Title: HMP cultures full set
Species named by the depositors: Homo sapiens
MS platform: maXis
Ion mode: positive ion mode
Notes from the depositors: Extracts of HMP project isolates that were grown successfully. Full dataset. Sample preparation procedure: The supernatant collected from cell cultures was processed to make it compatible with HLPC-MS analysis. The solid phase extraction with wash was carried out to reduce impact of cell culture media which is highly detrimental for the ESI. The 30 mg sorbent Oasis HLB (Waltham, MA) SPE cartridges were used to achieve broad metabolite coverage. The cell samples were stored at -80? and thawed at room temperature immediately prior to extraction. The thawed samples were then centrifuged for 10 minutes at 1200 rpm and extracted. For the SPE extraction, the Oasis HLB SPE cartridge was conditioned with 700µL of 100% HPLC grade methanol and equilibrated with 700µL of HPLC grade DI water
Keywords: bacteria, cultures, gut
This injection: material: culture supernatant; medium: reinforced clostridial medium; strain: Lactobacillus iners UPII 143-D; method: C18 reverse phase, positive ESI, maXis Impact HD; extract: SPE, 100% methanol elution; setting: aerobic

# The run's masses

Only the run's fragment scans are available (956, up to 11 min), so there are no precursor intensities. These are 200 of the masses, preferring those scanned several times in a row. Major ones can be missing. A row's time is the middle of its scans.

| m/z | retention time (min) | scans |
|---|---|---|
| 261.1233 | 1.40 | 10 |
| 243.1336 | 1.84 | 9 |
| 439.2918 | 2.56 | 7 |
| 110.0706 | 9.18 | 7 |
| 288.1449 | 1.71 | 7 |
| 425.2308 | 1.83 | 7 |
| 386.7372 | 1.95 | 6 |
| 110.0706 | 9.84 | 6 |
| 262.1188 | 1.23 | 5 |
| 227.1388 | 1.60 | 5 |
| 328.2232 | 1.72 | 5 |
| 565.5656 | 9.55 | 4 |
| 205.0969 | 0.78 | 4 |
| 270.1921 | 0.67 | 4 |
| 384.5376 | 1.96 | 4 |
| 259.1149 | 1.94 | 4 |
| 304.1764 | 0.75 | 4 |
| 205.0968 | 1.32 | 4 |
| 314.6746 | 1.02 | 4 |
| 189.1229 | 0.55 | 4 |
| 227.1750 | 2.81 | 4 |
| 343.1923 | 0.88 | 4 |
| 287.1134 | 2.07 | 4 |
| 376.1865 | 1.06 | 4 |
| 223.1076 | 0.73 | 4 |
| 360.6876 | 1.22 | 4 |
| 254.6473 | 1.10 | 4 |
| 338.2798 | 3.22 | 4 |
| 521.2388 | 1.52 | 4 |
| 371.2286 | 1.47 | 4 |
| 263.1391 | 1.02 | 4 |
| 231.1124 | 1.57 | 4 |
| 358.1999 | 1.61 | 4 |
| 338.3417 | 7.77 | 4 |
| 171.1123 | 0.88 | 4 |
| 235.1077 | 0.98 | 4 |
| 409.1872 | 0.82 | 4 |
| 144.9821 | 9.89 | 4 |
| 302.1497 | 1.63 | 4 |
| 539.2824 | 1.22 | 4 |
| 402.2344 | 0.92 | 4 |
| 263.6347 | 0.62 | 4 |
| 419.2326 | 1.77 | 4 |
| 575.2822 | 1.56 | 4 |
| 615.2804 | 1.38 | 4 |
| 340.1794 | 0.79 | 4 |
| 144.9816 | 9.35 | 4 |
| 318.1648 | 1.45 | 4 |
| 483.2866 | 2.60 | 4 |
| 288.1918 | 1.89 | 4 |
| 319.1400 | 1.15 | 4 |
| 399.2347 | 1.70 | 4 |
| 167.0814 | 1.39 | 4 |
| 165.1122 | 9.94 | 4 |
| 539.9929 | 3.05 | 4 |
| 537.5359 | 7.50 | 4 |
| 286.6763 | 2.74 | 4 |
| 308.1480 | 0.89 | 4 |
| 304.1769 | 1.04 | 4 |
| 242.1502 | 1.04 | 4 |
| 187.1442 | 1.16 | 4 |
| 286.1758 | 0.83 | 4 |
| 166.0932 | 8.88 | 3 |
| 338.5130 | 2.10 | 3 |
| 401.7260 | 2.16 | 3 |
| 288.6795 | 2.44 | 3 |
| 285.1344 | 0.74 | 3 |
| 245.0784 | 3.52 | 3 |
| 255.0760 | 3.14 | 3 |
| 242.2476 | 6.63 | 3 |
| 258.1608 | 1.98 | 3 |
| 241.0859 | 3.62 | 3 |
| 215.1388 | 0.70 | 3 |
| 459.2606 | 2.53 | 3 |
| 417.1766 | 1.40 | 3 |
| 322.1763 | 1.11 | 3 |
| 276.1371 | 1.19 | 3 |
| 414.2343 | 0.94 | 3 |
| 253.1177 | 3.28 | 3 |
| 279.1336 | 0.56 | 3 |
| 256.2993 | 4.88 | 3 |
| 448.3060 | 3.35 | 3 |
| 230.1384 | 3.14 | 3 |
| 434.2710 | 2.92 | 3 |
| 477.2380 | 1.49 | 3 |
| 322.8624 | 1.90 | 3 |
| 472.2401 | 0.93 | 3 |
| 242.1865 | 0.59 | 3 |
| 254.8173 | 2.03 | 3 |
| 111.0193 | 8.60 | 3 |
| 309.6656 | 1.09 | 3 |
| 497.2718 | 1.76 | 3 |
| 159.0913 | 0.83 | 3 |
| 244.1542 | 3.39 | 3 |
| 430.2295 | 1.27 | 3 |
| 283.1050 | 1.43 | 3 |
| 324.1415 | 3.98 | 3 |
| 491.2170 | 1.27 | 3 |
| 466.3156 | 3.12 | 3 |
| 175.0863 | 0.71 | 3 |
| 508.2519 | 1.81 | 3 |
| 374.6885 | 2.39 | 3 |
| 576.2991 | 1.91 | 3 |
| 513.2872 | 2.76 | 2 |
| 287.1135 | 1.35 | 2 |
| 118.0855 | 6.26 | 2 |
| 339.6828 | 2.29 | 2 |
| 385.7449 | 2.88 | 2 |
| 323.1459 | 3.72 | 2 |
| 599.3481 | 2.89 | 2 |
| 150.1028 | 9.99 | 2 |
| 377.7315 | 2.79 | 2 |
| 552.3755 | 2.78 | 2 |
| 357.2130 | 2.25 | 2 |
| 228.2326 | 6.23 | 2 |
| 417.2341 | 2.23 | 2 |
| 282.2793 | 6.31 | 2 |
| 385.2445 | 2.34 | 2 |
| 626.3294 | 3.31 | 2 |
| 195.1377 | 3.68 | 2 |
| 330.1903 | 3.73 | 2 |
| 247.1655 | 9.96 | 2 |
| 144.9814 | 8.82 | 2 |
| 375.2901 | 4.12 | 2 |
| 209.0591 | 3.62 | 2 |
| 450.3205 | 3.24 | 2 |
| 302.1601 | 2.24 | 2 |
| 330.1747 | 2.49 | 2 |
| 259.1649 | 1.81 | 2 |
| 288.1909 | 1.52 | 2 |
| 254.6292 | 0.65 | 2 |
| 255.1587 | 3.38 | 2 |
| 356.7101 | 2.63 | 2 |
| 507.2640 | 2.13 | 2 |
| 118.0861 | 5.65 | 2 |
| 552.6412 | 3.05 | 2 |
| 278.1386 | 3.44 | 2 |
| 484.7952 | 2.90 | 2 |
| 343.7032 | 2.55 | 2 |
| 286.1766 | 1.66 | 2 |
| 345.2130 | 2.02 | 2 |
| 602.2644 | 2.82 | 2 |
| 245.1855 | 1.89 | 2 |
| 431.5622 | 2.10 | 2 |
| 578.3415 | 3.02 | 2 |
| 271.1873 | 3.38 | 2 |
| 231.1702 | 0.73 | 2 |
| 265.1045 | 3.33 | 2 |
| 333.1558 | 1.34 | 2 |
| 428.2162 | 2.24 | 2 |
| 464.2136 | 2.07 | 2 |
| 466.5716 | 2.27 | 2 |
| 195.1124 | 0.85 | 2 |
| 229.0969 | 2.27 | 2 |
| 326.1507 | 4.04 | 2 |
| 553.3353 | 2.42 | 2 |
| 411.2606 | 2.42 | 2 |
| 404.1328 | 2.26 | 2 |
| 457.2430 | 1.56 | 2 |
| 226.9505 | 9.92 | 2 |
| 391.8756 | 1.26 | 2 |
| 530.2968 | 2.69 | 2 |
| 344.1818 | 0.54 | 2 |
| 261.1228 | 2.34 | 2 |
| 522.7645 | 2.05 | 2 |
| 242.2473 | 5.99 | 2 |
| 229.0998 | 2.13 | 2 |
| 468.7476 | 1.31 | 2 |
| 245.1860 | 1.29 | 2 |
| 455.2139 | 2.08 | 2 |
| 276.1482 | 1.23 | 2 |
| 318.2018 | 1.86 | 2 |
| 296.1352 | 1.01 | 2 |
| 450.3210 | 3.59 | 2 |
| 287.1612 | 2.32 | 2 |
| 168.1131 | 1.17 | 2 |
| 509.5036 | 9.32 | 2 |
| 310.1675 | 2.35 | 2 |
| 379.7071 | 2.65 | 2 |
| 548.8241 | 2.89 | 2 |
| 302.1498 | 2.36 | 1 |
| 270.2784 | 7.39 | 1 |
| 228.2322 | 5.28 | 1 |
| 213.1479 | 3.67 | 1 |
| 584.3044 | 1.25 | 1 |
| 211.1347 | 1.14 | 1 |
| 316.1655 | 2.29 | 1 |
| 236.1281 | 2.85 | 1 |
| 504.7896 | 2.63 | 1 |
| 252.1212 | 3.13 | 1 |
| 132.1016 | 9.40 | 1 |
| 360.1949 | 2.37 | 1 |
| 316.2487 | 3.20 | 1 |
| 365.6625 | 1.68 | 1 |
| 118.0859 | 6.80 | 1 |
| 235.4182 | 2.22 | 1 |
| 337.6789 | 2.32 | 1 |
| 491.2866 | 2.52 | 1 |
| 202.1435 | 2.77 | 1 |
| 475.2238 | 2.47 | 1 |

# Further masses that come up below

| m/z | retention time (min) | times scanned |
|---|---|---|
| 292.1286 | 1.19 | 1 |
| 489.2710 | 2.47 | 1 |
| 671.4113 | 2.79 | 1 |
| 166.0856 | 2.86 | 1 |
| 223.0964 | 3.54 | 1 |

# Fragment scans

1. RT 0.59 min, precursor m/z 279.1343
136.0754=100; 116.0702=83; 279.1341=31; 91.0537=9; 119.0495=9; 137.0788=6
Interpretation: C14H18N2O4, seen as [M+H]+. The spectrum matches tyrosyl-proline, NC(Cc1ccc(O)cc1)C(=O)N1CCCC1C(=O)O (MSI level 2). No standard was run, so an isomer is possible.
Fragment ions:
- 91.0537 C7H7+ benzyl/tropylium
- 116.0702 C5H10NO2+ from *N1CCCC1C(=O)O
- 119.0495 C8H7O+ (loss of C6H12N2O3)
- 136.0754 C8H10NO+ tyrosine immonium
- 279.1341 C14H19N2O4+ precursor

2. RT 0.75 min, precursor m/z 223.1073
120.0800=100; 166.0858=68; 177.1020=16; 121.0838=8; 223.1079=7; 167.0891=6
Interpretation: [M+H]+ of Glycyl-L-phenylalanine (C11H14N2O3); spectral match. C(=O)(O)C(Cc1ccccc1)NC(=O)CN No standard was run, so an isomer is possible. Compound class: Organic acids and derivatives > Carboxylic acids and derivatives.
Fragment ions:
- 166.0858 C9H12NO2+ from *NC(Cc1ccccc1)C(=O)O
- 177.1020 C10H13N2O+ (loss of CH2O2)
- 223.1079 C11H15N2O3+ precursor

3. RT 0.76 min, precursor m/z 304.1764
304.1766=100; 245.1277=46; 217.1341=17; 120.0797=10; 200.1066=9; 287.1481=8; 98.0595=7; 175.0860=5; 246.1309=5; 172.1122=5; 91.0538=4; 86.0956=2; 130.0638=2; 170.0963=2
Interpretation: Likely N=C(N)NCCCC1NC(=O)C(Cc2ccccc2)NC1=O or a close isomer (C15H21N5O2, [M+H]+). Confidence 0.74. Likely class: Carboxylic acids and derivatives.
Fragment ions:
- 86.0956 C5H12N+
- 91.0538 C7H7+
- 98.0595 C5H8NO+
- 130.0638 C9H8N+ (loss of C6H14N4O2)
- 170.0963 C12H12N+ (loss of C3H10N4O2)
- 172.1122 C12H14N+ (loss of C3H8N4O2)
- 175.0860 C10H11N2O+ (loss of C5H11N3O)
- 200.1066 C13H14NO+ (loss of C2H8N4O)
- 217.1341 C13H17N2O+ (loss of C2H5N3O)
- 245.1277 C14H17N2O2+ (loss of CH5N3)
- 287.1481 C15H19N4O2+ (loss of NH3)
- 304.1766 C15H22N5O2+ precursor

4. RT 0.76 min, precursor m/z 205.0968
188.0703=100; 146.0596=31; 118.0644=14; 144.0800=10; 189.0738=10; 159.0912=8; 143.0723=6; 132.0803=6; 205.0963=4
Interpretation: Putatively Tryptophan (C11H12N2O2, [M+H]+): NC(Cc1c[nH]c2ccccc12)C(=O)O The isomer O=C(O)CNCc1c[nH]c2ccccc12 fits about as well.
Fragment ions:
- 118.0644 C8H8N+ (loss of C3H5NO2)
- 132.0803 C9H10N+ (loss of C2H3NO2)
- 144.0800 C10H10N+ (loss of CH3NO2)
- 146.0596 C9H8NO+ (loss of C2H5NO)
- 159.0912 C10H11N2+ (loss of CH2O2)
- 188.0703 C11H10NO2+ (loss of NH3)
- 205.0963 C11H13N2O2+ precursor

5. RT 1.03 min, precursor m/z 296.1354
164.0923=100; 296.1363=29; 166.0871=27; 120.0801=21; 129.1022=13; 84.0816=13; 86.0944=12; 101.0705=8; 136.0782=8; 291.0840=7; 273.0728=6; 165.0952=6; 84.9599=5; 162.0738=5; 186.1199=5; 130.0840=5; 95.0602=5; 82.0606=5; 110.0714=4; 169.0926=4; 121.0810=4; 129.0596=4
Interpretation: [M+H]+ of C12H17N5O4; a weak lead is N6,N6-Dimethyladenosine, CN(C)c1ncnc2c1ncn2C1OC(CO)C(O)C1O or something close to it. Confidence 0.56. Likely class: Purine nucleosides.
Fragment ions:
- 84.0816 C5H10N+
- 95.0602 C5H7N2+
- 101.0705 C4H9N2O+ (loss of C8H9N3O3)
- 110.0714 C5H8N3+ (loss of C7H10N2O4)
- 164.0923 C7H10N5+ (loss of C5H8O4)
- 296.1363 C12H18N5O4+ precursor
Candidates for C12H17N5O4 [M+H]+, with the chance of each:
- N6,N6-Dimethyladenosine, CN(C)c1ncnc2c1ncn2C1OC(CO)C(O)C1O: 0.26
- n6-ethyladenosine, CCNc1ncnc2c1ncn2C1OC(CO)C(O)C1O: 0.04
- 2-[6-(dimethylamino)purin-9-yl]oxane-3,4,5-triol, CN(C)c1ncnc2c1ncn2C1OCC(O)C(O)C1O: 0.03
- something else: 0.67

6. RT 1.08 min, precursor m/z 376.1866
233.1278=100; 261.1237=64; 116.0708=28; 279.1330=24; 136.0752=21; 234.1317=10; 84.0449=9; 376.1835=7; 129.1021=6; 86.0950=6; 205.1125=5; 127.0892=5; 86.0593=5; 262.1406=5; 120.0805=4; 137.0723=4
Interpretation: Likely Pro-Tyr-Pro, O=C(NC(Cc1ccc(O)cc1)C(=O)N1CCCC1C(=O)O)C1CCCN1 or a close isomer (C19H25N3O5, [M+H]+). Confidence 0.71.
Fragment ions:
- 84.0449 C4H6NO+
- 86.0593 C4H8NO+
- 86.0950 C5H12N+
- 116.0708 C5H10NO2+
- 136.0752 C8H10NO+
- 233.1278 C13H17N2O2+ (loss of C6H9NO3)
- 261.1237 C14H17N2O3+ (loss of C5H9NO2)
- 262.1406 C10H20N3O5+ (loss of C9H6)
- 279.1330 C14H19N2O4+ (loss of C5H7NO)
- 376.1835 C19H26N3O5+ precursor

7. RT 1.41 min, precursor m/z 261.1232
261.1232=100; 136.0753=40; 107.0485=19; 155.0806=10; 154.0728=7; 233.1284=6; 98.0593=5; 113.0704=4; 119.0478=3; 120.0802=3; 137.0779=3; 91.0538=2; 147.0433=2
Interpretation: Level 3: C14H16N2O3 | [M+H]+ | cyclo(tyrosyl-prolyl) or isomer | C1(=O)C(Cc2ccc(O)cc2)N=C(O)C2CCCN12. Belongs to Organic acids and derivatives > Carboxylic acids and derivatives.
Fragment ions:
- 91.0538 C7H7+ (loss of C7H10N2O3)
- 98.0593 C5H8NO+ (loss of C9H9NO2)
- 107.0485 C7H7O+ (loss of C7H10N2O2)
- 113.0704 C5H9N2O+ (loss of C9H8O2)
- 119.0478 C8H7O+ (loss of C6H10N2O2)
- 136.0753 C8H10NO+ (loss of C6H7NO2)
- 147.0433 C9H7O2+ (loss of C5H10N2O)
- 154.0728 C7H10N2O2+•
- 155.0806 C7H11N2O2+ (loss of C7H6O)
- 233.1284 C13H17N2O2+ (loss of CO)
- 261.1232 C14H17N2O3+ precursor

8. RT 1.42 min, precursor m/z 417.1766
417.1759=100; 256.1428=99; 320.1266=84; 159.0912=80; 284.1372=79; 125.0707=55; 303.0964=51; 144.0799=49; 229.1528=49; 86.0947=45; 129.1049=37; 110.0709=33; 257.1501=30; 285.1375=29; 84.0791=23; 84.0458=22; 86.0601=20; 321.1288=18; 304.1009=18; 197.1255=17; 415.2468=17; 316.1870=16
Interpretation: Likely O=C(O)CC(NC(=O)C(Cc1c[nH]c2ccccc12)NC(=O)C1CCCN1)C(=O)O or a close isomer (C20H24N4O6, [M+H]+). Confidence 0.74.
Fragment ions:
- 86.0601 C4H8NO+
- 110.0709 C5H8N3+
- 125.0707 C6H9N2O+
- 144.0799 C10H10N+
- 159.0912 C10H11N2+
- 256.1428 C15H18N3O+ (loss of C5H7NO5)
- 257.1501 C12H21N2O4+ (loss of C8H4N2O2)
- 284.1372 C16H18N3O2+ (loss of C4H7NO4)
- 303.0964 C15H15N2O5+ (loss of C5H10N2O)
- 316.1870 C17H24N4O2+•
- 417.1759 C20H25N4O6+ precursor

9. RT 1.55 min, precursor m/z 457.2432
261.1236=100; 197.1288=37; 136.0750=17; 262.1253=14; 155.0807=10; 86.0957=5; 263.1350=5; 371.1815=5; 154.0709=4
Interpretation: [M+H]+ of C24H32N4O5; a weak lead is Mabetailiamide, CC(C)C1NC(=O)C2CCCN2C(=O)C(Cc2ccc(O)cc2)NC(=O)C2CCCN2C1=O or something close to it. Confidence 0.58. Likely class: Carboxylic acids and derivatives.
Fragment ions:
- 86.0957 C5H12N+
- 136.0750 C8H10NO+
- 154.0709 C4H12NO5+
- 155.0807 C7H11N2O2+
- 197.1288 C10H17N2O2+
- 261.1236 C14H17N2O3+ (loss of C10H16N2O2)
- 263.1350 C9H19N4O5+ (loss of C15H14)
- 371.1815 C22H27O5+ (loss of C2H6N4)

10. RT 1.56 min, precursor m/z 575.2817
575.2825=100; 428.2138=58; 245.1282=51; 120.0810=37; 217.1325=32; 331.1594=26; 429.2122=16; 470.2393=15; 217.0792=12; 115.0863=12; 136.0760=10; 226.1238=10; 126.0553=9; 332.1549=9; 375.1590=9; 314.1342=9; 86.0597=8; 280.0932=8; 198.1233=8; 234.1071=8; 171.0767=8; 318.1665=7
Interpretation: Likely NC(=O)CCC(NC(=O)C1CCCN1C(=O)C1CCCN1C(=O)C(N)Cc1ccccc1)C(=O)NC(CO)C(=O)O or a close isomer (C27H38N6O8, [M+H]+). Confidence 0.73. Likely class: Polypeptides.
Fragment ions:
- 86.0597 C4H8NO+
- 115.0863 C5H11N2O+
- 126.0553 C6H8NO2+
- 136.0760 C8H10NO+
- 171.0767 C7H11N2O3+
- 198.1233 C9H16N3O2+
- 217.0792 C6H11N5O4+•
- 217.1325 C13H17N2O+
- 234.1071 C8H16N3O5+
- 245.1282 C14H17N2O2+
- 314.1342 C13H20N3O6+
- 331.1594 C13H23N4O6+
- 332.1549 C12H22N5O6+
- 429.2122 C22H29N4O5+ (loss of C5H10N2O3)
- 470.2393 C24H32N5O5+ (loss of C3H7NO3)
- 575.2825 C27H39N6O8+ precursor

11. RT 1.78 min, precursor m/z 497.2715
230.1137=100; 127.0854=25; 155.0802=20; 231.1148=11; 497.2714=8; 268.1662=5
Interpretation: [M+H]+ of C22H36N6O7; a weak lead is CCC(C)C(NC(=O)C1CCCN1C(=O)CN)C(=O)N1CCCC1C(=O)NC(CC(N)=O)C(=O)O or something close to it. Confidence 0.52. Likely class: Polypeptides.
Fragment ions:
- 127.0854 C6H11N2O+
- 155.0802 C7H11N2O2+
- 497.2714 C22H37N6O7+ precursor

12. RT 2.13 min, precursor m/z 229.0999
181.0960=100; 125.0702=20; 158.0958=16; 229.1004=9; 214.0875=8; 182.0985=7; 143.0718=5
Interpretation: [M+H]+ of C10H16N2O2S; a weak lead is cyclo(methionylpropyl), CSCCC1NC(=O)C2CCCN2C1=O or something close to it. Confidence 0.64.
Fragment ions:
- 125.0702 C6H9N2O+ (loss of C4H8OS)
- 181.0960 C9H13N2O2+ (loss of CH4S)
- 229.1004 C10H17N2O2S+ precursor

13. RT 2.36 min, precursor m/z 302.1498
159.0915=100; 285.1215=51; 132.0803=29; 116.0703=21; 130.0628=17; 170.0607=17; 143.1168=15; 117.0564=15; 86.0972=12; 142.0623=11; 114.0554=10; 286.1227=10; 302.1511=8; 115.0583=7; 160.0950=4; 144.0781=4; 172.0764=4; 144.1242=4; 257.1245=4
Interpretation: Likely trp-pro, NC(Cc1c[nH]c2ccccc12)C(=O)N1CCCC1C(=O)O or a close isomer (C16H19N3O3, [M+H]+). Confidence 0.80. Likely class: Carboxylic acids and derivatives.
Fragment ions:
- 86.0972 C5H12N+
- 114.0554 C5H8NO2+ (loss of C11H12N2O)
- 116.0703 C5H10NO2+ (loss of C11H10N2O)
- 117.0564 C8H7N+•
- 132.0803 C9H10N+ (loss of C7H10N2O3)
- 143.1168 C7H15N2O+ (loss of C9H5NO2)
- 159.0915 C10H11N2+ (loss of C6H9NO3)
- 170.0607 C11H8NO+ (loss of C5H12N2O2)
- 285.1215 C16H17N2O3+ (loss of NH3)
- 302.1511 C16H20N3O3+ precursor

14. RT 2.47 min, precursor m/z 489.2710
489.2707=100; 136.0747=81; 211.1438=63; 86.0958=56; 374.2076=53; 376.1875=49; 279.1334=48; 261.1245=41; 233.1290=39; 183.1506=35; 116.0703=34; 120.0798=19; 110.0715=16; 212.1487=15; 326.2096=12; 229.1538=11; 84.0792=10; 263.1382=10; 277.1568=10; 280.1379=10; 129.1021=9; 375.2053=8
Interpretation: [M+H]+ of C25H36N4O6; a weak lead is CC(C)CC(N)C(=O)N1CCCC1C(=O)NC(Cc1ccc(O)cc1)C(=O)N1CCCC1C(=O)O or something close to it. Confidence 0.52.
Fragment ions:
- 84.0792 C5H10N+
- 86.0958 C5H12N+
- 110.0715 C5H8N3+
- 116.0703 C5H10NO2+
- 136.0747 C8H10NO+
- 211.1438 C11H19N2O2+
- 229.1538 C11H21N2O3+
- 233.1290 C13H17N2O2+
- 263.1382 C14H19N2O3+
- 277.1568 C20H21O+
- 279.1334 C14H19N2O4+
- 326.2096 C21H28NO2+ (loss of C4H9N3O4)
- 374.2076 C20H28N3O4+ (loss of C5H9NO2)
- 375.2053 C24H27N2O2+
- 489.2707 C25H37N4O6+ precursor
Candidates for C25H36N4O6 [M+H]+, with the chance of each:
- CC(C)CC(N)C(=O)N1CCCC1C(=O)NC(Cc1ccc(O)cc1)C(=O)N1CCCC1C(=O)O: 0.34
- CCC(C)C(N)C(=O)N1CCCC1C(=O)NC(Cc1ccc(O)cc1)C(=O)N1CCCC1C(=O)O (in silico): 0.06
- something else: 0.60

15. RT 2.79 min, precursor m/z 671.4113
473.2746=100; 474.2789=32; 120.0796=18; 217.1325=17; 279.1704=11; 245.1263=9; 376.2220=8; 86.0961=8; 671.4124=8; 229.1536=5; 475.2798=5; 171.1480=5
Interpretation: [M+H]+ of C35H54N6O7; a weak lead is CC(C)CC(NC(=O)C(Cc1ccccc1)NC(=O)C1CCCN1C(=O)C1CCCN1C(=O)C(NC(=O)C(N)C(C)C)C(C)C)C(=O)O or something close to it. Confidence 0.56. Likely class: Polypeptides.
Fragment ions:
- 86.0961 C5H12N+
- 171.1480 C9H19N2O+
- 217.1325 C13H17N2O+
- 229.1536 C11H21N2O3+
- 279.1704 C15H23N2O3+
- 376.2220 C20H30N3O4+
- 473.2746 C25H37N4O5+ (loss of C10H18N2O2)
- 671.4124 C35H55N6O7+ precursor

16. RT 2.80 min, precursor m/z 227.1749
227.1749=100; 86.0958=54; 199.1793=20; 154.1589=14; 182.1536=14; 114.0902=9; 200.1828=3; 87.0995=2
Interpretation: [M+H]+ of C12H22N2O2; a weak lead is Cyclo(L-leucyl-leucyl), CC(C)CC1NC(=O)C(CC(C)C)NC1=O or something close to it. Confidence 0.51. Likely class: Carboxylic acids and derivatives.
Fragment ions:
- 86.0958 C5H12N+ (loss of C7H11NO2)
- 114.0902 C6H12NO+ (loss of C6H11NO)
- 154.1589 C10H20N+ (loss of C2H3NO2)
- 182.1536 C11H20NO+ (loss of CH3NO)
- 199.1793 C11H23N2O+ (loss of CO)
- 227.1749 C12H23N2O2+ precursor

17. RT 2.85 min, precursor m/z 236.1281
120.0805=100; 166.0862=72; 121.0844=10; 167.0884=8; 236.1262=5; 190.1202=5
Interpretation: [M+H]+ of Phe-C4:0 (C13H17NO3); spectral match. CCCC(=O)NC(Cc1ccccc1)C(=O)O.
Fragment ions:
- 166.0862 C9H12NO2+ from *NC(Cc1ccccc1)C(=O)O
- 236.1262 C13H18NO3+ precursor

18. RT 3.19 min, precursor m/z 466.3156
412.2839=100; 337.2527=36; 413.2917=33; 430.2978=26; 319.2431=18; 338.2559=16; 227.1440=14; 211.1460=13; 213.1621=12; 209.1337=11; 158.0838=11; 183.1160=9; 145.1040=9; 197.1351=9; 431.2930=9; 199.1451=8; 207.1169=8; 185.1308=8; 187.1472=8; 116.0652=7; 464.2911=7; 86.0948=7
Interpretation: Formula C26H43NO6, ion [M+H]+. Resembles glycocholic acid (CC(CCC(=O)NCC(=O)O)C1CCC2C3C(O)CC4CC(O)CCC4(C)C3CC(O)C12C) but not peak for peak; possibly an isomer. Class: Steroids and steroid derivatives.
Fragment ions:
- 183.1160 C14H15+
- 185.1308 C14H17+
- 187.1472 C14H19+
- 211.1460 C16H19+
- 213.1621 C16H21+
- 319.2431 C24H31+
- 337.2527 C24H33O+
- 412.2839 C26H38NO3+ (loss of 3 H2O)
- 413.2917 C26H39NO3+•

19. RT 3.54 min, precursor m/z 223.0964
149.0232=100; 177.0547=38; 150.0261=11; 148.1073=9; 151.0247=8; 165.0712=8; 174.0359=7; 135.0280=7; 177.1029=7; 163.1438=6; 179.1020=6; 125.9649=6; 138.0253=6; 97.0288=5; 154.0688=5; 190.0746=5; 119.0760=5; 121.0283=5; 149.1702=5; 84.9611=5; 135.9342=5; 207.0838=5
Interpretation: Tentatively Diethyl phthalate, CCOC(=O)c1ccccc1C(=O)OCC (C12H14O4, [M+H]+). Confidence 0.58.
Fragment ions:
- 97.0288 C5H5O2+ (loss of C7H10O2)
- 121.0283 C7H5O2+ (loss of C5H10O2)
- 149.0232 C8H5O3+ (loss of C4H10O)
- 177.0547 C10H9O3+ (loss of C2H6O)
Candidates for C12H14O4 [M+H]+, with the chance of each:
- Diethyl phthalate, CCOC(=O)c1ccccc1C(=O)OCC: 0.58
- something else: 0.42

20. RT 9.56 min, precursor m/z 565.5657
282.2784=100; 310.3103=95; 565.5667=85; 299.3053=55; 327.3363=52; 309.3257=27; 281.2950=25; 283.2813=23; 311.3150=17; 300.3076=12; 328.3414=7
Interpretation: Likely N-[2-(hexadecanoylamino)ethyl]octadecanamide, CCCCCCCCCCCCCCCCCC(=O)NCCNC(=O)CCCCCCCCCCCCCCC or a close isomer (C36H72N2O2, [M+H]+). Confidence 0.73.
Fragment ions:
- 281.2950 C18H37N2+
- 282.2784 C18H36NO+
- 299.3053 C18H39N2O+
- 309.3257 C20H41N2+
- 310.3103 C20H40NO+
- 327.3363 C20H43N2O+
- 565.5667 C36H73N2O2+ precursor

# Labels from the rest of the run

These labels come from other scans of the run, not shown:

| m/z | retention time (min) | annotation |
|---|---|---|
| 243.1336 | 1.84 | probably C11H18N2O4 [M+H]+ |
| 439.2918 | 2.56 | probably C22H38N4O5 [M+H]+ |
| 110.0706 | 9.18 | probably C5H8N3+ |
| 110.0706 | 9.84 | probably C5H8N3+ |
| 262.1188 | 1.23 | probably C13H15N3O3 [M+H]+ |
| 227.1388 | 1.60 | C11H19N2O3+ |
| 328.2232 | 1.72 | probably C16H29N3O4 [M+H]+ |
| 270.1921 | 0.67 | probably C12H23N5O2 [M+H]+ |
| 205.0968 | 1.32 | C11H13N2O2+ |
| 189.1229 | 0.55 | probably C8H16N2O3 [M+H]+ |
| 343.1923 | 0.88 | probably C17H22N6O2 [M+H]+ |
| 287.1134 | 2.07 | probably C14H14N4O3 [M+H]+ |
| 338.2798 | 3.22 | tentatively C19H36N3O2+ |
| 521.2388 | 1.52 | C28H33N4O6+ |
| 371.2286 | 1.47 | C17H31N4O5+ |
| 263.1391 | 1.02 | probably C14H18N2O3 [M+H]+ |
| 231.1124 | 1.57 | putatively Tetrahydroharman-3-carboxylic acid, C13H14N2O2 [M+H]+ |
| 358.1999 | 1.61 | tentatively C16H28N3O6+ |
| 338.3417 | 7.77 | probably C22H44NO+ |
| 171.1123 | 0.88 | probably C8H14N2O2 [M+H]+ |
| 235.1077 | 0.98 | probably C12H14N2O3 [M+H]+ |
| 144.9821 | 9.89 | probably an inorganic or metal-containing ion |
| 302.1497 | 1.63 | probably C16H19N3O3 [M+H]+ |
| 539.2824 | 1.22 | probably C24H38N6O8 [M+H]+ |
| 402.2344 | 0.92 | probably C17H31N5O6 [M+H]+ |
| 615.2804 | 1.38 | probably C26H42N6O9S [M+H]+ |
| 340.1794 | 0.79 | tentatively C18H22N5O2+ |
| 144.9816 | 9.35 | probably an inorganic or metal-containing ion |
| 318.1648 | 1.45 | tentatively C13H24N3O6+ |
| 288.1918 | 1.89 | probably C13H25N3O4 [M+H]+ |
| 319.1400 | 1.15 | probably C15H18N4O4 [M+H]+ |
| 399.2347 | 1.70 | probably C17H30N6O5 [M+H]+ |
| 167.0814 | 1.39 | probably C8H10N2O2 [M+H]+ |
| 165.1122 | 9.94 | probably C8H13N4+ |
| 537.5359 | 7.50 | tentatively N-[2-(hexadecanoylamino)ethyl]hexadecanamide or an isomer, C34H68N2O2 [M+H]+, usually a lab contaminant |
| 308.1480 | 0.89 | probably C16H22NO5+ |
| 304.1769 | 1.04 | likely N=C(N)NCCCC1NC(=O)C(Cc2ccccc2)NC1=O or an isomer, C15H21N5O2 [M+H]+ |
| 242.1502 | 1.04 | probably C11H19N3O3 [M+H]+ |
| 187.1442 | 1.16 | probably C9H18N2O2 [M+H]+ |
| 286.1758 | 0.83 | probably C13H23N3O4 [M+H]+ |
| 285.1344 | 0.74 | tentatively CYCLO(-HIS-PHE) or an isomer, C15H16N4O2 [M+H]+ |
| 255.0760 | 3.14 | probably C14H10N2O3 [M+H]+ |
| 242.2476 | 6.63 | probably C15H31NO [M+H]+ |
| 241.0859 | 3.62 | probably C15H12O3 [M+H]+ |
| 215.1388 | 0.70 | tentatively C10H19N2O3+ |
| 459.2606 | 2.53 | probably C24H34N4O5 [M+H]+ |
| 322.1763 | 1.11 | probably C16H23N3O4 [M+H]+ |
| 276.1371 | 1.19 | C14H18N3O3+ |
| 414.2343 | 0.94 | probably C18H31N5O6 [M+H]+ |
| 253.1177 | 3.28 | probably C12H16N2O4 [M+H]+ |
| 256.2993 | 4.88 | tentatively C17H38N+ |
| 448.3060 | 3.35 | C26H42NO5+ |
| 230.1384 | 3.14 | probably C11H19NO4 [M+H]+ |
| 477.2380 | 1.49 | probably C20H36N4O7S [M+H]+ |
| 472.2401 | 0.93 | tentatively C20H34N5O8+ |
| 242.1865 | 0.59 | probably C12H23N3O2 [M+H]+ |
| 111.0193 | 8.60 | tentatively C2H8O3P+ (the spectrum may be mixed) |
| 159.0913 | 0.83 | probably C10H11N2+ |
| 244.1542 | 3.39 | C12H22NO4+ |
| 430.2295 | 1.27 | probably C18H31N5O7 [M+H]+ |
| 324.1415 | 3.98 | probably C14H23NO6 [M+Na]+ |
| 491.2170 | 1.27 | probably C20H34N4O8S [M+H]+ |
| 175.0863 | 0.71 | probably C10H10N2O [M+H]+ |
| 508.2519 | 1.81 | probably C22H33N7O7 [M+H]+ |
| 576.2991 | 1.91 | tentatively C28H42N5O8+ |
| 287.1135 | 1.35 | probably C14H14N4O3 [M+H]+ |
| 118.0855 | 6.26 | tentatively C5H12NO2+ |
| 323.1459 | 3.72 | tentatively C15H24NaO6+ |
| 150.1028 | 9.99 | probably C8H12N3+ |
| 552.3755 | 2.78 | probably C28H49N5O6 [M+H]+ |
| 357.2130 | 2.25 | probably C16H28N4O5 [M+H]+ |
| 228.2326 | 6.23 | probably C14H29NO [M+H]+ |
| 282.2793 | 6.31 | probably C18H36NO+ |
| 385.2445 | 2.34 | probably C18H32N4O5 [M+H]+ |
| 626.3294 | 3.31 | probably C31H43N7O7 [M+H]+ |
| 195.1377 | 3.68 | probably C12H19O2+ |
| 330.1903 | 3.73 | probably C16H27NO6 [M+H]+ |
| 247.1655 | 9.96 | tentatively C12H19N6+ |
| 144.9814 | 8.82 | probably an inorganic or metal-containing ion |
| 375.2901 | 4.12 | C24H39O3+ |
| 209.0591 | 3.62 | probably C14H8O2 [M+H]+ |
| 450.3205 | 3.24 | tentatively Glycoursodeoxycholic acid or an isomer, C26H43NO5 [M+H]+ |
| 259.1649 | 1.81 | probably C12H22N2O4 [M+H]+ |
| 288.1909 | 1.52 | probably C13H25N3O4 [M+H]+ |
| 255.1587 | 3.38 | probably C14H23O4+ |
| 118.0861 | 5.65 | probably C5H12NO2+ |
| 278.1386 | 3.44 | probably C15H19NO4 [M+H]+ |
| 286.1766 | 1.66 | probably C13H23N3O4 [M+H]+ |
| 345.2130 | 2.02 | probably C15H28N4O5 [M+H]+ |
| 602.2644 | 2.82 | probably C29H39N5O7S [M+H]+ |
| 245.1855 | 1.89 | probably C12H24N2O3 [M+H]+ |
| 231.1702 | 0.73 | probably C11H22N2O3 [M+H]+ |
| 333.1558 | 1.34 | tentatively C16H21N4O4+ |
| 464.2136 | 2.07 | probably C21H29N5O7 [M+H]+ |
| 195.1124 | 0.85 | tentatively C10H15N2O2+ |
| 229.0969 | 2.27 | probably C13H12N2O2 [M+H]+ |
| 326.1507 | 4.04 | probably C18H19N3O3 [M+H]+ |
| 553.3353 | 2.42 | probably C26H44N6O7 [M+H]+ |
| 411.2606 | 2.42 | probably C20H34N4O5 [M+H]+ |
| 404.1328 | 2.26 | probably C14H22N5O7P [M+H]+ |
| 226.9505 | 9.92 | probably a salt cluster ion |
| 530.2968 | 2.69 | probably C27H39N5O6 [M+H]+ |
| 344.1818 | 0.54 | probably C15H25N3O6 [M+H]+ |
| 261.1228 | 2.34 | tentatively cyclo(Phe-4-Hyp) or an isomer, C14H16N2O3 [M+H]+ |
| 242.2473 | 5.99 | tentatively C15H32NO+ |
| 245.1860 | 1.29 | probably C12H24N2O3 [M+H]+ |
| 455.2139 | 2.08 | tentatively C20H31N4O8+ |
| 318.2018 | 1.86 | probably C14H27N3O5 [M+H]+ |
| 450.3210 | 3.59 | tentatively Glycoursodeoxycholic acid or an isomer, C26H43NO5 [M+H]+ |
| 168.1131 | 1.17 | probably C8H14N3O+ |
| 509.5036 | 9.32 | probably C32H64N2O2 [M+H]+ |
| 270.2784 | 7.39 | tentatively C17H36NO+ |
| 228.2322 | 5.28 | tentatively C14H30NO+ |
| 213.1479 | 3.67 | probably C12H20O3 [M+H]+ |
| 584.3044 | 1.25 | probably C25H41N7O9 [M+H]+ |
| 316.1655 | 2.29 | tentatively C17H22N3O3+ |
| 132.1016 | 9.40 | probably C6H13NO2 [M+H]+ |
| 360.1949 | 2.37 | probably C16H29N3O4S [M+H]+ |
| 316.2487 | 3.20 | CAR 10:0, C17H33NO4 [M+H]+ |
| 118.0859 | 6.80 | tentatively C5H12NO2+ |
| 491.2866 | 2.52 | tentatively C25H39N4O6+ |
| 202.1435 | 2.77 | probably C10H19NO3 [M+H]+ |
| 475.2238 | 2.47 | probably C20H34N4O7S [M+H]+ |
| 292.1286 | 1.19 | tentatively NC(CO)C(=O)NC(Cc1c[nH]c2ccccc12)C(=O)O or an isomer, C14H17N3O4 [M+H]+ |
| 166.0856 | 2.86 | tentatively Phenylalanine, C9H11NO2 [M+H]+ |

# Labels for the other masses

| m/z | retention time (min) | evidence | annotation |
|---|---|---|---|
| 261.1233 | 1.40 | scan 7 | tentatively cyclo(tyrosyl-prolyl) or an isomer, C14H16N2O3 [M+H]+ |
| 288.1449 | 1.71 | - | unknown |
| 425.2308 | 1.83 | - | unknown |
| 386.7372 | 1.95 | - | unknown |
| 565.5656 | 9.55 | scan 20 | likely N-[2-(hexadecanoylamino)ethyl]octadecanamide or an isomer, C36H72N2O2 [M+H]+, usually a lab contaminant |
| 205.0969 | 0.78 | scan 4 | putatively Tryptophan or an isomer, C11H12N2O2 [M+H]+ |
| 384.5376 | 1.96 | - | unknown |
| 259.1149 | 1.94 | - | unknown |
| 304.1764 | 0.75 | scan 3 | likely N=C(N)NCCCC1NC(=O)C(Cc2ccccc2)NC1=O or an isomer, C15H21N5O2 [M+H]+ |
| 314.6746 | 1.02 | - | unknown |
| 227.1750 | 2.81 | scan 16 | tentatively Cyclo(L-leucyl-leucyl) or an isomer, C12H22N2O2 [M+H]+ |
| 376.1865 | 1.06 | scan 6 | likely Pro-Tyr-Pro or an isomer, C19H25N3O5 [M+H]+ |
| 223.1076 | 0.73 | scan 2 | putatively Glycyl-L-phenylalanine, C11H14N2O3 [M+H]+ |
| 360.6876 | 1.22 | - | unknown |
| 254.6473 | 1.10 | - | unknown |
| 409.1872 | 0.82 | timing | probably [2M+H]+ of the molecule that gives 205.0969 (putatively Tryptophan or an isomer) |
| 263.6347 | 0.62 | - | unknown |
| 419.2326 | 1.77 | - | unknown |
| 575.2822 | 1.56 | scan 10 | likely NC(=O)CCC(NC(=O)C1CCCN1C(=O)C1CCCN1C(=O)C(N)Cc1ccccc1)C(=O)NC(CO)C(=O)O or an isomer, C27H38N6O8 [M+H]+ |
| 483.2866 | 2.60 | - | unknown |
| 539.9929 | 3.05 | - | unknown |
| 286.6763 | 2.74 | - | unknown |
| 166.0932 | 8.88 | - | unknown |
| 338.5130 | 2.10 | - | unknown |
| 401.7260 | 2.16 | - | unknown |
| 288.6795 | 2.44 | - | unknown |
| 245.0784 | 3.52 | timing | probably [M+Na]+ of the molecule that gives 223.0964 (tentatively Diethyl phthalate), usually a lab contaminant |
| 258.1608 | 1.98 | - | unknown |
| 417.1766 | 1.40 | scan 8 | likely O=C(O)CC(NC(=O)C(Cc1c[nH]c2ccccc12)NC(=O)C1CCCN1)C(=O)O or an isomer, C20H24N4O6 [M+H]+ |
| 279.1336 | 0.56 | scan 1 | putatively tyrosyl-proline, C14H18N2O4 [M+H]+ |
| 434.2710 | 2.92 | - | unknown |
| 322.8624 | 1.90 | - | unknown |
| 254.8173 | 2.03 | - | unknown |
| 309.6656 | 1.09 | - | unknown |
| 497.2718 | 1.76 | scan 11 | tentatively CCC(C)C(NC(=O)C1CCCN1C(=O)CN)C(=O)N1CCCC1C(=O)NC(CC(N)=O)C(=O)O or an isomer, C22H36N6O7 [M+H]+ |
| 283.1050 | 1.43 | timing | probably [M+Na]+ of the molecule that gives 261.1233 (tentatively cyclo(tyrosyl-prolyl) or an isomer) |
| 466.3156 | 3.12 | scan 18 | tentatively glycocholic acid or an isomer, C26H43NO6 [M+H]+ |
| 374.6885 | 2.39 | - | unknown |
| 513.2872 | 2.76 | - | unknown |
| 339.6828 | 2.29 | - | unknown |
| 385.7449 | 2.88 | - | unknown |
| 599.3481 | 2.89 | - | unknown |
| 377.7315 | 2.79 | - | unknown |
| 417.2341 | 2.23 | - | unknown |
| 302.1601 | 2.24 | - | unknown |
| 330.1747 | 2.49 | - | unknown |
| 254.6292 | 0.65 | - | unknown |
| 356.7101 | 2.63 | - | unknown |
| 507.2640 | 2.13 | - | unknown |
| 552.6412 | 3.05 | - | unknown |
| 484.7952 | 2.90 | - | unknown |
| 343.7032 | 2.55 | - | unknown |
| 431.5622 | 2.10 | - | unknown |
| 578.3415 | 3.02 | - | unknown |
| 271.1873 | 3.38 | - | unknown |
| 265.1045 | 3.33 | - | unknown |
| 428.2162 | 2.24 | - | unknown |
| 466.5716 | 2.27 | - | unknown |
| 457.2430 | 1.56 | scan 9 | tentatively Mabetailiamide or an isomer, C24H32N4O5 [M+H]+ |
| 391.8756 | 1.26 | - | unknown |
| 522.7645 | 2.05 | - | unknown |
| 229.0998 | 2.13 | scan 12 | tentatively cyclo(methionylpropyl) or an isomer, C10H16N2O2S [M+H]+ |
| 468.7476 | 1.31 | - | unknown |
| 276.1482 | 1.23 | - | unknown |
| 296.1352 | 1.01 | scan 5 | tentatively N6,N6-Dimethyladenosine or an isomer, C12H17N5O4 [M+H]+ |
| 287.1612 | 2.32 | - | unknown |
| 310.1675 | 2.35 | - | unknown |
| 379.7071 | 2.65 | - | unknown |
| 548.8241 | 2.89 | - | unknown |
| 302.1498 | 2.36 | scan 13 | likely trp-pro or an isomer, C16H19N3O3 [M+H]+ |
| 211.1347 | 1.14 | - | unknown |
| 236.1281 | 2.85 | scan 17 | putatively Phe-C4:0, C13H17NO3 [M+H]+ |
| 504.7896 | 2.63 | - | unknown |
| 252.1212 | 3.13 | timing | probably [M+Na]+ of the molecule that gives 230.1384 (C11H19NO4) |
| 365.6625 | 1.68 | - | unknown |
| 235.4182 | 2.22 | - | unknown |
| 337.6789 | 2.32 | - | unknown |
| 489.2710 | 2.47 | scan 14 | tentatively CC(C)CC(N)C(=O)N1CCCC1C(=O)NC(Cc1ccc(O)cc1)C(=O)N1CCCC1C(=O)O or an isomer, C25H36N4O6 [M+H]+ |
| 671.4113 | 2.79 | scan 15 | tentatively CC(C)CC(NC(=O)C(Cc1ccccc1)NC(=O)C1CCCN1C(=O)C1CCCN1C(=O)C(NC(=O)C(N)C(C)C)C(C)C)C(=O)O or an isomer, C35H54N6O7 [M+H]+ |
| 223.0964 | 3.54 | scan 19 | tentatively Diethyl phthalate, C12H14O4 [M+H]+, usually a lab contaminant |

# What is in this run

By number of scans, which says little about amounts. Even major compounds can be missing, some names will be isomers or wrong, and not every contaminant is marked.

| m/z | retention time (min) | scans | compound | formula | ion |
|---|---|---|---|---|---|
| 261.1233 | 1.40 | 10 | tentatively cyclo(tyrosyl-prolyl) or an isomer | C14H16N2O3 | [M+H]+ |
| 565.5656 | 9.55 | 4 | likely N-[2-(hexadecanoylamino)ethyl]octadecanamide or an isomer, usually a lab contaminant | C36H72N2O2 | [M+H]+ |
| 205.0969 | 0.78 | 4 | putatively Tryptophan or an isomer | C11H12N2O2 | [M+H]+ |
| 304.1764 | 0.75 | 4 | likely N=C(N)NCCCC1NC(=O)C(Cc2ccccc2)NC1=O or an isomer | C15H21N5O2 | [M+H]+ |
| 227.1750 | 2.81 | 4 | tentatively Cyclo(L-leucyl-leucyl) or an isomer | C12H22N2O2 | [M+H]+ |
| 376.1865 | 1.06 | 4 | likely Pro-Tyr-Pro or an isomer | C19H25N3O5 | [M+H]+ |
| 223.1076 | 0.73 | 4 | putatively Glycyl-L-phenylalanine | C11H14N2O3 | [M+H]+ |
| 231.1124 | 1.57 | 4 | putatively Tetrahydroharman-3-carboxylic acid | C13H14N2O2 | [M+H]+ |
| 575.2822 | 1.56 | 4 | likely NC(=O)CCC(NC(=O)C1CCCN1C(=O)C1CCCN1C(=O)C(N)Cc1ccccc1)C(=O)NC(CO)C(=O)O or an isomer | C27H38N6O8 | [M+H]+ |
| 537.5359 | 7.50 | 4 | tentatively N-[2-(hexadecanoylamino)ethyl]hexadecanamide or an isomer, usually a lab contaminant | C34H68N2O2 | [M+H]+ |
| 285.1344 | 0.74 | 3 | tentatively CYCLO(-HIS-PHE) or an isomer | C15H16N4O2 | [M+H]+ |
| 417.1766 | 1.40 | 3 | likely O=C(O)CC(NC(=O)C(Cc1c[nH]c2ccccc12)NC(=O)C1CCCN1)C(=O)O or an isomer | C20H24N4O6 | [M+H]+ |
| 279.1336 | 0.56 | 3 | putatively tyrosyl-proline | C14H18N2O4 | [M+H]+ |
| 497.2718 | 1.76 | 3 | tentatively CCC(C)C(NC(=O)C1CCCN1C(=O)CN)C(=O)N1CCCC1C(=O)NC(CC(N)=O)C(=O)O or an isomer | C22H36N6O7 | [M+H]+ |
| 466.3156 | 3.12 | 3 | tentatively glycocholic acid or an isomer | C26H43NO6 | [M+H]+ |
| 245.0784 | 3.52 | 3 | tentatively Diethyl phthalate, usually a lab contaminant | C12H14O4 | probably [M+Na]+ |
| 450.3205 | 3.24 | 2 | tentatively Glycoursodeoxycholic acid or an isomer | C26H43NO5 | [M+H]+ |
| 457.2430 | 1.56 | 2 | tentatively Mabetailiamide or an isomer | C24H32N4O5 | [M+H]+ |
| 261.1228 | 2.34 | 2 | tentatively cyclo(Phe-4-Hyp) or an isomer | C14H16N2O3 | [M+H]+ |
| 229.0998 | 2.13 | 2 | tentatively cyclo(methionylpropyl) or an isomer | C10H16N2O2S | [M+H]+ |
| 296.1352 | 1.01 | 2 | tentatively N6,N6-Dimethyladenosine or an isomer | C12H17N5O4 | [M+H]+ |
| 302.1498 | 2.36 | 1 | likely trp-pro or an isomer | C16H19N3O3 | [M+H]+ |
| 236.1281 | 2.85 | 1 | putatively Phe-C4:0 | C13H17NO3 | [M+H]+ |
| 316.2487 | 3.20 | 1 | CAR 10:0 | C17H33NO4 | [M+H]+ |
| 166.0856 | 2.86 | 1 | tentatively Phenylalanine | C9H11NO2 | [M+H]+ |
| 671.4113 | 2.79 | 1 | tentatively CC(C)CC(NC(=O)C(Cc1ccccc1)NC(=O)C1CCCN1C(=O)C1CCCN1C(=O)C(NC(=O)C(N)C(C)C)C(C)C)C(=O)O or an isomer | C35H54N6O7 | [M+H]+ |
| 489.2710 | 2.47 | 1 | tentatively CC(C)CC(N)C(=O)N1CCCC1C(=O)NC(Cc1ccc(O)cc1)C(=O)N1CCCC1C(=O)O or an isomer | C25H36N4O6 | [M+H]+ |
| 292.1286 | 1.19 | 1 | tentatively NC(CO)C(=O)NC(Cc1c[nH]c2ccccc12)C(=O)O or an isomer | C14H17N3O4 | [M+H]+ |